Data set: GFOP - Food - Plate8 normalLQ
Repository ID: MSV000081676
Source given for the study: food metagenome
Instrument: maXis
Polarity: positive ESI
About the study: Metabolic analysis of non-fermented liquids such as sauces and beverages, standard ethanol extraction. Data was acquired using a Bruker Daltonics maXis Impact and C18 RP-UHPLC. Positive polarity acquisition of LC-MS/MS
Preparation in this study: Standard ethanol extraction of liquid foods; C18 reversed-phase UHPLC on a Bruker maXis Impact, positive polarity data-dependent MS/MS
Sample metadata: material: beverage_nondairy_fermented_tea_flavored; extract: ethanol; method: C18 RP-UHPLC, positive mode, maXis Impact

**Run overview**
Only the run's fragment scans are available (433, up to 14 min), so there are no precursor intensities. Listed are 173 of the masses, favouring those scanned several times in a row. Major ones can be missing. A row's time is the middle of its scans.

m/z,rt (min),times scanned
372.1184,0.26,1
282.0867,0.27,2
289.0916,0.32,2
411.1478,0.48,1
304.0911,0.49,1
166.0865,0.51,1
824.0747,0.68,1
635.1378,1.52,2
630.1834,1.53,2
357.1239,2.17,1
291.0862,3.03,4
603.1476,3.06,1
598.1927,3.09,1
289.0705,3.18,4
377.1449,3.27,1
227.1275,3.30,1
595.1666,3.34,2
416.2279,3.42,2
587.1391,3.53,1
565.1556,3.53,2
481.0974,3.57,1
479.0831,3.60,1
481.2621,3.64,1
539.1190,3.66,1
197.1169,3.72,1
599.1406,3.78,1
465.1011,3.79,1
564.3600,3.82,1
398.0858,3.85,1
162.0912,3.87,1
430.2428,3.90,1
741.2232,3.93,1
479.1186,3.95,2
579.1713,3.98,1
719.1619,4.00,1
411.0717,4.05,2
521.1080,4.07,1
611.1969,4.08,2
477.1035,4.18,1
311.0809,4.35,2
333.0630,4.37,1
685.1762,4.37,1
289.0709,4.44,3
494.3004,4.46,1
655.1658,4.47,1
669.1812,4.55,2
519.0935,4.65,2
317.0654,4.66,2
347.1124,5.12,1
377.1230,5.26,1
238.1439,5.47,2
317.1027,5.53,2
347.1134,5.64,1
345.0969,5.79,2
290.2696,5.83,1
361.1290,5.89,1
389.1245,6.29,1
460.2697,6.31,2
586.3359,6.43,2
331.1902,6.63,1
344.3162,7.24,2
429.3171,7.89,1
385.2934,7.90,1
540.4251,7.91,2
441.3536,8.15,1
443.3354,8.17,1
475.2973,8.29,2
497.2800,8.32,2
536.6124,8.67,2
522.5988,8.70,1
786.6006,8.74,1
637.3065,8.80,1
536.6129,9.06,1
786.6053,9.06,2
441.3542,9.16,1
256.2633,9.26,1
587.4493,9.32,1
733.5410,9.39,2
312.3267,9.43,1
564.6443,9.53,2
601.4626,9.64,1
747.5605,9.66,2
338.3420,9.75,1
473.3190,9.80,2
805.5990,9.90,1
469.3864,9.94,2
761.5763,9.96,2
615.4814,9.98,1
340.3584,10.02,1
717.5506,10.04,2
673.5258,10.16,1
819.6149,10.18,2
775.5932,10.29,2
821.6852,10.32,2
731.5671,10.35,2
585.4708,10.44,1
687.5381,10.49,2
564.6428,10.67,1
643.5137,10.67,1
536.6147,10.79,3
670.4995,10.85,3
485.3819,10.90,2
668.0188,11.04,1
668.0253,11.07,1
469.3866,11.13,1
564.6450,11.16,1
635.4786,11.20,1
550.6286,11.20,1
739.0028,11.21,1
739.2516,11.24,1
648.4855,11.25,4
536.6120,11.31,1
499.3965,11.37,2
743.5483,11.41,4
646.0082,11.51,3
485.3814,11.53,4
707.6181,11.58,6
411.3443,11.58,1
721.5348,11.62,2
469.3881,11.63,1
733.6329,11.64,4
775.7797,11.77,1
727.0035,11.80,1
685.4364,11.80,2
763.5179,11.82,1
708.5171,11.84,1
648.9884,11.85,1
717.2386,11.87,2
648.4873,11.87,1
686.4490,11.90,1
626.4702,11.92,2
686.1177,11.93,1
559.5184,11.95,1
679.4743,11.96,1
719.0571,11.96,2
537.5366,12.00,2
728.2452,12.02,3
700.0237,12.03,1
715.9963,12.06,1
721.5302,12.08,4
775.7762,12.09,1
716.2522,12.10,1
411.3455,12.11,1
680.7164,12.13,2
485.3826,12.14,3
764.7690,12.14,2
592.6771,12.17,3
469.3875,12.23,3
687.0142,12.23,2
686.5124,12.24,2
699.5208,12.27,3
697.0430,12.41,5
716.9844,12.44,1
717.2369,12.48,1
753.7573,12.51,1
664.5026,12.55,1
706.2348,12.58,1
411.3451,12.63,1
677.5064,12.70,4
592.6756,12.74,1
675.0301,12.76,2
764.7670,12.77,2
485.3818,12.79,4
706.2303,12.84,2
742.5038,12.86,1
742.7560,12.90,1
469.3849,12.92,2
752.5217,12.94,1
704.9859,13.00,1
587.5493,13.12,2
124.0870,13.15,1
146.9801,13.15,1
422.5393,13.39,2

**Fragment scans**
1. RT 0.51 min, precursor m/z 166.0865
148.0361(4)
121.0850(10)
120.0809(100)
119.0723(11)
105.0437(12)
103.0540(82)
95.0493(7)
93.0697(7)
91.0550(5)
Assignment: Losses: CH2O2 (formic acid (or H2O + CO)) to 120.0809. Diagnostic: 120.0809 phenylalanine immonium. C9H11NO2, seen as [M+H]+. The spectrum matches Phenylalanine, NC(Cc1ccccc1)C(=O)O (MSI level 2).

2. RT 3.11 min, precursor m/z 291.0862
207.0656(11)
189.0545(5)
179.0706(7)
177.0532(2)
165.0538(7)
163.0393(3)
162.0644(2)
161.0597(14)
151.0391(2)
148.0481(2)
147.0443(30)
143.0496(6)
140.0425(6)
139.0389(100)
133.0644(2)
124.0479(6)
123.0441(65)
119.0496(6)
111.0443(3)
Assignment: Assigned product ions: 207.0656 C11H11O4+, 179.0706 C10H11O3+, 161.0597 C10H9O2+, 147.0443 C9H7O2+, 139.0389 C7H7O3+, 123.0441 C7H7O2+. Putatively epicatechin (C15H14O6, [M+H]+): Oc1cc(O)c2c(c1)OC(c1ccc(O)c(O)c1)C(O)C2 Ambiguous: 3`,4,4`,5,7-Pentahydroxyflavan (Oc1cc(O)c2c(c1)OC(c1ccc(O)c(O)c1)CC2O) fits too.

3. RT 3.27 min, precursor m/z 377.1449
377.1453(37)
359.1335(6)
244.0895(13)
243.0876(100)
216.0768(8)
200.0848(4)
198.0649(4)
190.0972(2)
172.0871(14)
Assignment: The precursor loses H2O (water) to 359.1335. Level 2: Riboflavin | C17H20N4O6 | [M+H]+ | Cc1cc2nc3c(=O)[nH]c(=O)nc-3n(CC(O)C(O)C(O)CO)c2cc1C. (Organoheterocyclic compounds > Pteridines and derivatives)

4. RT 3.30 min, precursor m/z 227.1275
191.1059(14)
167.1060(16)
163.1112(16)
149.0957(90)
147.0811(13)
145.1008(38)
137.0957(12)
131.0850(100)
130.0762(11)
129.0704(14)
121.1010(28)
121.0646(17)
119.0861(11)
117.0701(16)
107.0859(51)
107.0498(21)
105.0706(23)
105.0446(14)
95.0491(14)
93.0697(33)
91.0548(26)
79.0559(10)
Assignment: Fragments: 149.0957 C10H13O+, 131.0850 C10H11+, 107.0859 C8H11+. Neutral formula C12H18O4 ([M+H]+); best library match 12-hydroxyjasmonic acid, SMILES O=C(O)CC1CCC(=O)C1CC=CCCO. Compound class: Fatty Acyls.

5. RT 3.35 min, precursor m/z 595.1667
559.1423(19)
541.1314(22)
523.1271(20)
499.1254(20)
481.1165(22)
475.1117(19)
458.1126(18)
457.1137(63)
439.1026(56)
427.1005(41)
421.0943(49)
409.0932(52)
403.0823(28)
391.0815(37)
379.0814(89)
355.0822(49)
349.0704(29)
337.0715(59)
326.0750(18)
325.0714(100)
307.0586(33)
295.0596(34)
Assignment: Fragments: 457.1137 C23H21O10+, 355.0822 C19H15O7+, 337.0715 C19H13O6+, 325.0714 C18H13O6+. Putatively Vicenin 2 (C27H30O15, [M+H]+): OC1C(O)C(CO)OC(c2c(O)c(C3OC(CO)C(O)C(O)C3O)c(O)c3c(=O)cc(-c4ccc(O)cc4)oc23)C1O Ambiguous: 5,7-dihydroxy-3-(4-hydroxyphenyl)-6,8-bis[3,4,5-trihydroxy-6-(hydroxymethyl)oxan-2-yl]chromen-4-one (O=c1c(-c2ccc(O)cc2)coc2c(C3OC(CO)C(O)C(O)C3O)c(O)c(C3OC(CO)C(O)C(O)C3O)c(O)c12) fits too. Class: Flavonoids.

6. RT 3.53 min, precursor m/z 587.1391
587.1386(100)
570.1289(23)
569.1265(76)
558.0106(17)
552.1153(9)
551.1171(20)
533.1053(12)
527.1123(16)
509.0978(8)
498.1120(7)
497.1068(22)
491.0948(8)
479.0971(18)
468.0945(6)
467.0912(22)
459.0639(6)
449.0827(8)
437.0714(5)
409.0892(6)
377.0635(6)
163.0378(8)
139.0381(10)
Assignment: Losses from the precursor: 2 H2O to 551.1171. Fragments: 569.1265 C26H26NaO13+, 139.0381 C7H7O3+. [M+Na]+ of C26H28O14; probably Schaftoside, O=c1cc(-c2ccc(O)cc2)oc2c(C3OCC(O)C(O)C3O)c(O)c(C3OC(CO)C(O)C(O)C3O)c(O)c12 or a near isomer. Class: Flavonoids.
Structure candidates for C26H28O14 [M+Na]+, most likely first:
37% Schaftoside, O=c1cc(-c2ccc(O)cc2)oc2c(C3OCC(O)C(O)C3O)c(O)c(C3OC(CO)C(O)C(O)C3O)c(O)c12
15% Isoschaftoside, O=c1cc(-c2ccc(O)cc2)oc2c(C3OC(CO)C(O)C(O)C3O)c(O)c(C3OCC(O)C(O)C3O)c(O)c12
11% Apigenin 6-C-glucoside 8-C-arabinoside, O=c1cc(-c2ccc(O)cc2)oc2c(C3OC(CO)C(O)C3O)c(O)c(C3OC(CO)C(O)C(O)C3O)c(O)c12
5% COc1ccc(-c2cc(=O)c3c(O)c(C4OCC(O)C(O)C4O)c(O)c(C4OCC(O)C(O)C4O)c3o2)cc1O
3% O=c1cc(-c2ccc(O)cc2)oc2c(C3OC(CO)C(O)C(O)C3O)c(O)c(C3OC(CO)C(O)C3O)c(O)c12
29% none of these

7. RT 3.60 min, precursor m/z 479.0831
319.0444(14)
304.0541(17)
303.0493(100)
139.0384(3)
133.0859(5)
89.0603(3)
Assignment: Fragments: 319.0444 C15H11O8+, 303.0493 C15H11O7+. [M+H]+ of C21H18O13; a weak lead is Quercetin-3-O-glucuronide, O=C(O)C1OC(Oc2c(-c3ccc(O)c(O)c3)oc3cc(O)cc(O)c3c2=O)C(O)C(O)C1O or something close to it. Class: Flavonoids.

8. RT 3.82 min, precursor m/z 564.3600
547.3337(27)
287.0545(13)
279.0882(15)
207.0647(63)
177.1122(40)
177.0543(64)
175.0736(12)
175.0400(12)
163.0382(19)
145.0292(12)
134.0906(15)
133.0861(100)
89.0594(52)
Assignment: Losses from the precursor: NH3 to 547.3337. Assigned ions: 177.0543 C10H9O3+, 133.0861 C6H13O3+. [M+NH4]+ of C24H50O13; best candidate, uncertain: dodecaethylene glycol, OCCOCCOCCOCCOCCOCCOCCOCCOCCOCCOCCOCCO.
Structure candidates for C24H50O13 [M+NH4]+, most likely first:
70% dodecaethylene glycol, OCCOCCOCCOCCOCCOCCOCCOCCOCCOCCOCCOCCO
30% none of these

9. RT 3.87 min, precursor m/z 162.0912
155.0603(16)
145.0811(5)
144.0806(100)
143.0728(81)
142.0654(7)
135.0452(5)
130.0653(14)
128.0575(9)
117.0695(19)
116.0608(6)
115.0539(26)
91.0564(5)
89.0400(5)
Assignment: Losses from the precursor: H2O to 144.0806, CH4O to 130.0653, CH3NO to 117.0695. Assigned ions: 144.0806 C10H10N+, 130.0653 C9H8N+, 117.0695 C9H9+, 115.0539 C9H7+. Likely Indole-3-ethanol, OCCc1c[nH]c2ccccc12 (C10H11NO, [M+H]+). Class: Indoles and derivatives.
Structure candidates for C10H11NO [M+H]+, most likely first:
76% Indole-3-ethanol, OCCc1c[nH]c2ccccc12
24% none of these

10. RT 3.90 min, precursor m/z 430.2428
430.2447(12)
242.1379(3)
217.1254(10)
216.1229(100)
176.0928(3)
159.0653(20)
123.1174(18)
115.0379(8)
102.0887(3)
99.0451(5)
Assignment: Assigned product ions: 216.1229 C10H18NO4+, 159.0653 C7H11O4+, 123.1174 C9H15+. Likely COC(=O)CCC(=O)OCCN1C(C)(C)CC(OC(=O)CCC(=O)OC)CC1(C)C (C21H35NO8, [M+H]+). Class: Carboxylic acids and derivatives.
Structure candidates for C21H35NO8 [M+H]+, most likely first:
78% COC(=O)CCC(=O)OCCN1C(C)(C)CC(OC(=O)CCC(=O)OC)CC1(C)C
22% none of these

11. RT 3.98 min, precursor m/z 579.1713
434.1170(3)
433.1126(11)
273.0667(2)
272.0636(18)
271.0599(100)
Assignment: Losses from the precursor: C6H10O4 to 433.1126. Peaks explained: 433.1126 C21H21O10+, 271.0599 C15H11O5+. [M+H]+ of C27H30O14; a weak lead is Isorhoifolin, CC1OC(OCC2OC(Oc3cc(O)c4c(=O)cc(-c5ccc(O)cc5)oc4c3)C(O)C(O)C2O)C(O)C(O)C1O or something close to it.

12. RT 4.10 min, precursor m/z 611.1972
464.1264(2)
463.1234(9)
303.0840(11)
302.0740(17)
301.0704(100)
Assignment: Peaks explained: 463.1234 C22H23O11+, 301.0704 C16H13O6+. [M+H]+ of C28H34O15; probably Hesperidin, COc1ccc(C2CC(=O)c3c(O)cc(OC4OC(COC5OC(C)C(O)C(O)C5O)C(O)C(O)C4O)cc3O2)cc1O or a near isomer. Class: Flavonoids.
Structure candidates for C28H34O15 [M+H]+, most likely first:
42% Hesperidin, COc1ccc(C2CC(=O)c3c(O)cc(OC4OC(COC5OC(C)C(O)C(O)C5O)C(O)C(O)C4O)cc3O2)cc1O
11% Neohesperidin, COc1ccc(C2CC(=O)c3c(O)cc(OC4OC(CO)C(O)C(O)C4OC4OC(C)C(O)C(O)C4O)cc3O2)cc1O
47% none of these

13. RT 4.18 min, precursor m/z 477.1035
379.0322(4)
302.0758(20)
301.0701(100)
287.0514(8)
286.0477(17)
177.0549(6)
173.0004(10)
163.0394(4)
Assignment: Losses from the precursor: C6H8O6 to 301.0701. Peaks explained: 301.0701 C16H13O6+, 177.0549 C10H9O3+. [M+H]+ of C22H20O12; a weak lead is Chrysoeriol glucuronide, COc1cc(-c2cc(=O)c3c(O)cc(OC4OC(C(=O)O)C(O)C(O)C4O)cc3o2)ccc1O or something close to it. Class: Flavonoids.
Structure candidates for C22H20O12 [M+H]+, most likely first:
26% Chrysoeriol glucuronide, COc1cc(-c2cc(=O)c3c(O)cc(OC4OC(C(=O)O)C(O)C(O)C4O)cc3o2)ccc1O
17% Diosmetin 7-glucuronide, COc1ccc(-c2cc(=O)c3c(O)cc(OC4OC(C(=O)O)C(O)C(O)C4O)cc3o2)cc1O
57% none of these

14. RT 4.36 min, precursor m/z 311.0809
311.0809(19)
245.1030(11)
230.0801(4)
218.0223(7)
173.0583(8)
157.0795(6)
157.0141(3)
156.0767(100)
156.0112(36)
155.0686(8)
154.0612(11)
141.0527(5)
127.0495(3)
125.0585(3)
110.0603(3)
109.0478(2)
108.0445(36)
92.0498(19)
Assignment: Fragments: 156.0767 C6H10N3O2+, 156.0112 C6H6NO2S+, 108.0445 C6H6NO+, 92.0498 C6H6N+. Likely Sulfadimethoxine, COc1cc(NS(=O)(=O)c2ccc(N)cc2)nc(OC)n1 (C12H14N4O4S, [M+H]+). Class: Benzene and substituted derivatives.
Structure candidates for C12H14N4O4S [M+H]+, most likely first:
79% Sulfadimethoxine, COc1cc(NS(=O)(=O)c2ccc(N)cc2)nc(OC)n1
9% sulphamoprine, COc1cc(OC)nc(NS(=O)(=O)c2ccc(N)cc2)n1
5% Sulfadoxine, COc1ncnc(NS(=O)(=O)c2ccc(N)cc2)c1OC
7% none of these

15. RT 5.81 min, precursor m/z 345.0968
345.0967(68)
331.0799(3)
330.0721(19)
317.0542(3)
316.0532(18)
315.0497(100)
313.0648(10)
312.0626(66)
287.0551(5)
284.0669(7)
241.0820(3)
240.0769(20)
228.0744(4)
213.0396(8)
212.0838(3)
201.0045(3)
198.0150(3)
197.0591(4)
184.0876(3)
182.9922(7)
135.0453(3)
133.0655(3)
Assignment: Assigned product ions: 315.0497 C16H11O7+, 287.0551 C15H11O6+, 213.0396 C9H9O6+. Formula C18H16O7, ion [M+H]+. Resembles Nevadensin (COc1ccc(-c2cc(=O)c3c(O)c(OC)c(O)c(OC)c3o2)cc1) but not peak for peak; possibly an isomer. (Phenylpropanoids and polyketides > Flavonoids)

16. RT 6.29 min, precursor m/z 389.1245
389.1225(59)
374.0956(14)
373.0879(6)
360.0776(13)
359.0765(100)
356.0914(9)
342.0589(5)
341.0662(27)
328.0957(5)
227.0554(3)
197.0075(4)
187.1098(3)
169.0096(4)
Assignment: Assigned product ions: 359.0765 C18H15O8+, 341.0662 C18H13O7+, 227.0554 C10H11O6+. Neutral formula C20H20O8 ([M+H]+); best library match 5-Demethylnobiletin, SMILES COc1ccc(-c2cc(=O)c3c(O)c(OC)c(OC)c(OC)c3o2)cc1OC. Class: Phenylpropanoids and polyketides / Flavonoids.

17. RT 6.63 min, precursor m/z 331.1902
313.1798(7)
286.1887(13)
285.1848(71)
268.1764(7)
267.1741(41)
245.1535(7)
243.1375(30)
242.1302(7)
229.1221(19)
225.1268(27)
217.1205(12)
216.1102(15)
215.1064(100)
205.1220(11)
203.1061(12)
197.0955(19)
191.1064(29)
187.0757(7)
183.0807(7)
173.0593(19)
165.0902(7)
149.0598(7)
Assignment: Fragments: 285.1848 C19H25O2+, 215.1064 C14H15O2+. [M+H]+, C20H26O4, O=C1OC2CC3C(C)(C)CCCC13c1c2cc(C(C)C)c(O)c1O, carnosol [level 2]

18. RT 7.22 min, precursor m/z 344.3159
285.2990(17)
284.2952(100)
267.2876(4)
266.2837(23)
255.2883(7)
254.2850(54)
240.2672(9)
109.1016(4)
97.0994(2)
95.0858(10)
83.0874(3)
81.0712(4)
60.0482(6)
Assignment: Losses from the precursor: C2H4O2 to 284.2952. Assigned ions: 284.2952 C18H38NO+, 266.2837 C18H36N+, 254.2850 C17H36N+, 95.0858 C7H11+. A weak lead: Cer 20:0;O2, C20H41NO3, [M+H]+.

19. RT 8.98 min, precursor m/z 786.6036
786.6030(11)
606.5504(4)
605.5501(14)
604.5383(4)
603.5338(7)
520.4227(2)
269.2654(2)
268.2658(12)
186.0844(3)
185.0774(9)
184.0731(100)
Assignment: Fragment formulas: 605.5501 C39H73O4+, 603.5338 C39H71O4+, 184.0731 C5H15NO4P+. Lipid: PC 36:2 (C44H84NO8P, [M+H]+).

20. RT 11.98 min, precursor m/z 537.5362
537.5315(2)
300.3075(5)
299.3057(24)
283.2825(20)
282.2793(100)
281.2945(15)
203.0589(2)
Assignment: Peaks explained: 299.3057 C18H39N2O+, 282.2793 C18H36NO+, 281.2945 C18H37N2+. [M+H]+ of C34H68N2O2; a weak lead is N-[2-(hexadecanoylamino)ethyl]hexadecanamide, CCCCCCCCCCCCCCCC(=O)NCCNC(=O)CCCCCCCCCCCCCCC or something close to it. Class: Fatty Acyls.

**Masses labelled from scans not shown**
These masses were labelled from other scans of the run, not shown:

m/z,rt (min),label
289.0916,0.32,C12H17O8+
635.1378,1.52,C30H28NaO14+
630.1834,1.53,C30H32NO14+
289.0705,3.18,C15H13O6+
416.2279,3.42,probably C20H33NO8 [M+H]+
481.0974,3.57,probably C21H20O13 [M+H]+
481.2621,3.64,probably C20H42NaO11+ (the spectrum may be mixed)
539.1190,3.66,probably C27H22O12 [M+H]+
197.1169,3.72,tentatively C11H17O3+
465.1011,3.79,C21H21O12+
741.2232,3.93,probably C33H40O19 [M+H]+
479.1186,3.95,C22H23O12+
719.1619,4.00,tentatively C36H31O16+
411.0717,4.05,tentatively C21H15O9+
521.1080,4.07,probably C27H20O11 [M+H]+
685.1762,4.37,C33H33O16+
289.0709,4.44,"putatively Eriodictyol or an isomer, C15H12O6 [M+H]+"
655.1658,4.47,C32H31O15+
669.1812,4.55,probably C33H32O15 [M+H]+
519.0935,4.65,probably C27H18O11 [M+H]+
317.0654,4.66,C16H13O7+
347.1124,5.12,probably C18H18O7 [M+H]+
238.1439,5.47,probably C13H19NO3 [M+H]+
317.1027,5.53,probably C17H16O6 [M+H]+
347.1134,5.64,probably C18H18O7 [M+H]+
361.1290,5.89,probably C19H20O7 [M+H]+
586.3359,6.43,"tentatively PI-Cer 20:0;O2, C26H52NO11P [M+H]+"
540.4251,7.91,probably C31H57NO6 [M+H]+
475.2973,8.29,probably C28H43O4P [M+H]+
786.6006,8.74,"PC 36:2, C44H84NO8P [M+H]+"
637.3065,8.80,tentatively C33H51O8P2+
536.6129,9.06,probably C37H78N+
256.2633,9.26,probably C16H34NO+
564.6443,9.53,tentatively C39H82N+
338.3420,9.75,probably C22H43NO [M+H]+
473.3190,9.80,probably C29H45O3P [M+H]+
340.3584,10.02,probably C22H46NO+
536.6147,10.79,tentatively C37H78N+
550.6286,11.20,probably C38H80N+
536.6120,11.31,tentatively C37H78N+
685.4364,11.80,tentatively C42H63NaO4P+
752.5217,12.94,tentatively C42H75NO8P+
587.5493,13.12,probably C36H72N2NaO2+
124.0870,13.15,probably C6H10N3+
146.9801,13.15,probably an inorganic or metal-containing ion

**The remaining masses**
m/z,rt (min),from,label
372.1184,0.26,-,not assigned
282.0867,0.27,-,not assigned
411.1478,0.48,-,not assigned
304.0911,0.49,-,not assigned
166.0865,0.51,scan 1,"putatively Phenylalanine, C9H11NO2 [M+H]+"
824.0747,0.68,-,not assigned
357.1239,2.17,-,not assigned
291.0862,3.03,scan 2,"putatively epicatechin or an isomer, C15H14O6 [M+H]+"
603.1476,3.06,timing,probably [2M+Na]+ of the molecule that gives 291.0862 (putatively epicatechin or an isomer)
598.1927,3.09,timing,probably [2M+NH4]+ of the molecule that gives 291.0862 (putatively epicatechin or an isomer)
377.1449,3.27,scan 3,"putatively Riboflavin, C17H20N4O6 [M+H]+"
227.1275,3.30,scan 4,"putatively 12-hydroxyjasmonic acid, C12H18O4 [M+H]+"
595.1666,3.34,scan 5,"putatively Vicenin 2 or an isomer, C27H30O15 [M+H]+"
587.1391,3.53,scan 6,"likely Schaftoside or an isomer, C26H28O14 [M+Na]+"
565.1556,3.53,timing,probably [M+H]+ of the molecule that gives 587.1391 (likely Schaftoside or an isomer)
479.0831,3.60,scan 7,"tentatively Quercetin-3-O-glucuronide or an isomer, C21H18O13 [M+H]+"
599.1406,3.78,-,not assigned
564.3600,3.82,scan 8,"tentatively dodecaethylene glycol, C24H50O13 [M+NH4]+, usually a lab contaminant"
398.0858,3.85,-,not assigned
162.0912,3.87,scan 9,"likely Indole-3-ethanol, C10H11NO [M+H]+"
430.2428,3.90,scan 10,"likely COC(=O)CCC(=O)OCCN1C(C)(C)CC(OC(=O)CCC(=O)OC)CC1(C)C, C21H35NO8 [M+H]+, usually a lab contaminant"
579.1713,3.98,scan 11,"tentatively Isorhoifolin or an isomer, C27H30O14 [M+H]+"
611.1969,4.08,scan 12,"likely Hesperidin or an isomer, C28H34O15 [M+H]+"
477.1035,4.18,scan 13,"tentatively Chrysoeriol glucuronide or an isomer, C22H20O12 [M+H]+"
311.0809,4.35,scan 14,"likely Sulfadimethoxine, C12H14N4O4S [M+H]+, often an added standard"
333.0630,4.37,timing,"probably [M+Na]+ of the molecule that gives 311.0809 (likely Sulfadimethoxine), often an added standard"
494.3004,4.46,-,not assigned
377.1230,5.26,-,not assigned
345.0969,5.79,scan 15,"tentatively Nevadensin or an isomer, C18H16O7 [M+H]+"
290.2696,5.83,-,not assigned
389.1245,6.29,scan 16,"putatively 5-Demethylnobiletin, C20H20O8 [M+H]+"
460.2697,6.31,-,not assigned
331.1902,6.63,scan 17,"putatively carnosol, C20H26O4 [M+H]+"
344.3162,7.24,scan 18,"tentatively Cer 20:0;O2, C20H41NO3 [M+H]+"
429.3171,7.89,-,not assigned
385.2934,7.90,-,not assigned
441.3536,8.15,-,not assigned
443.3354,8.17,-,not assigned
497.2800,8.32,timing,probably [M+Na]+ of the molecule that gives 475.2973 (C28H43O4P)
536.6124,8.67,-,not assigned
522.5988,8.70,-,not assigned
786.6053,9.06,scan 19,"PC 36:2, C44H84NO8P [M+H]+"
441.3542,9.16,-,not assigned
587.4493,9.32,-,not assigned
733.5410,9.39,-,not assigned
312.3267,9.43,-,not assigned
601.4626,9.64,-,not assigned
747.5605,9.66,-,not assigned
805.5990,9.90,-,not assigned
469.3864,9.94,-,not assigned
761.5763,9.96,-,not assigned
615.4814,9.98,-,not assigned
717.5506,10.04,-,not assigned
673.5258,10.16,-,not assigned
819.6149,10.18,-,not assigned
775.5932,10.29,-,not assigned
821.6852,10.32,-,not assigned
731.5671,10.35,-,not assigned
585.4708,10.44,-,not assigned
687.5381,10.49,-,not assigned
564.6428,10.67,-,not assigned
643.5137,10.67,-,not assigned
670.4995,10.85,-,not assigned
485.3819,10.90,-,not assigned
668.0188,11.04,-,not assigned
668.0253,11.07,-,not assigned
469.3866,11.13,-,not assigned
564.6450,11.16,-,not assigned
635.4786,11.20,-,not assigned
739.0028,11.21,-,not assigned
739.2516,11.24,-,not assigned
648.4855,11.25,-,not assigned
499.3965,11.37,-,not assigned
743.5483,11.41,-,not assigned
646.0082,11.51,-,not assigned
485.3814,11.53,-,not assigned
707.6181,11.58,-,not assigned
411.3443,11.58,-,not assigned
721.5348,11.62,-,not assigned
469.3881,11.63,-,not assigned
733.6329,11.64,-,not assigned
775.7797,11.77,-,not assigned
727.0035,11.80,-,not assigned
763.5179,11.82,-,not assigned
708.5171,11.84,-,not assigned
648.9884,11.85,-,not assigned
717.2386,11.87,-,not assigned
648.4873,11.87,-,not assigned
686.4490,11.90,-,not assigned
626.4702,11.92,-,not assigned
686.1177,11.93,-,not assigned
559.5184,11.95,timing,"probably [M+Na]+ of the molecule that gives 537.5366 (tentatively N-[2-(hexadecanoylamino)ethyl]hexadecanamide or an isomer), usually a lab contaminant"
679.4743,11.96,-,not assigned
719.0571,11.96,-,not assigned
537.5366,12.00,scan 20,"tentatively N-[2-(hexadecanoylamino)ethyl]hexadecanamide or an isomer, C34H68N2O2 [M+H]+, usually a lab contaminant"
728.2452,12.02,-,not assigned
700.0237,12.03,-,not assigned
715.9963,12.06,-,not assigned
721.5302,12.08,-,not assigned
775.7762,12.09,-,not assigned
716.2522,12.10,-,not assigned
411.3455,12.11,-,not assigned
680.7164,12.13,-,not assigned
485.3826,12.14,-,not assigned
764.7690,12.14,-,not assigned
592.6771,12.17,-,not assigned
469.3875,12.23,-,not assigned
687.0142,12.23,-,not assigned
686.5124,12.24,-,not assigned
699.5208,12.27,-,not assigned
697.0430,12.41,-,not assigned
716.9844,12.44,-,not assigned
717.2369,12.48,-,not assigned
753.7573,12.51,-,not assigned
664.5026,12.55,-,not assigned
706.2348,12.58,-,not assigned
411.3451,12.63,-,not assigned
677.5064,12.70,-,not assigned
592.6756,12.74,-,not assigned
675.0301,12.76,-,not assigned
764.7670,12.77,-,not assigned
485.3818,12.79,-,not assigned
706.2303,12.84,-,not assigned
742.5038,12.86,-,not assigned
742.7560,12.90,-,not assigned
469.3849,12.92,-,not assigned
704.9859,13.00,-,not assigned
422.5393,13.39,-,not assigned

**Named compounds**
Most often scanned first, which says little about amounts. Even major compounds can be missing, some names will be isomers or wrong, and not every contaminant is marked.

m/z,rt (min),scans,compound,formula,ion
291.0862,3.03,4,putatively epicatechin or an isomer,C15H14O6,[M+H]+
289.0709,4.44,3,putatively Eriodictyol or an isomer,C15H12O6,[M+H]+
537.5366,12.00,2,"tentatively N-[2-(hexadecanoylamino)ethyl]hexadecanamide or an isomer, usually a lab contaminant",C34H68N2O2,[M+H]+
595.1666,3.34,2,putatively Vicenin 2 or an isomer,C27H30O15,[M+H]+
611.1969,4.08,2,likely Hesperidin or an isomer,C28H34O15,[M+H]+
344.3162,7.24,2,tentatively Cer 20:0;O2,C20H41NO3,[M+H]+
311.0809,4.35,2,"likely Sulfadimethoxine, often an added standard",C12H14N4O4S,[M+H]+
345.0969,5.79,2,tentatively Nevadensin or an isomer,C18H16O7,[M+H]+
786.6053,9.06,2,PC 36:2,C44H84NO8P,[M+H]+
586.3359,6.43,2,tentatively PI-Cer 20:0;O2,C26H52NO11P,[M+H]+
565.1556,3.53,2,likely Schaftoside or an isomer,C26H28O14,probably [M+H]+
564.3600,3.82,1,"tentatively dodecaethylene glycol, usually a lab contaminant",C24H50O13,[M+NH4]+
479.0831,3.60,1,tentatively Quercetin-3-O-glucuronide or an isomer,C21H18O13,[M+H]+
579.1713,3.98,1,tentatively Isorhoifolin or an isomer,C27H30O14,[M+H]+
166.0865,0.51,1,putatively Phenylalanine,C9H11NO2,[M+H]+
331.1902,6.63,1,putatively carnosol,C20H26O4,[M+H]+
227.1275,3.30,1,putatively 12-hydroxyjasmonic acid,C12H18O4,[M+H]+
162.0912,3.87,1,likely Indole-3-ethanol,C10H11NO,[M+H]+
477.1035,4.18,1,tentatively Chrysoeriol glucuronide or an isomer,C22H20O12,[M+H]+
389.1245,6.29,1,putatively 5-Demethylnobiletin,C20H20O8,[M+H]+
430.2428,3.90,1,"likely COC(=O)CCC(=O)OCCN1C(C)(C)CC(OC(=O)CCC(=O)OC)CC1(C)C, usually a lab contaminant",C21H35NO8,[M+H]+
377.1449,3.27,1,putatively Riboflavin,C17H20N4O6,[M+H]+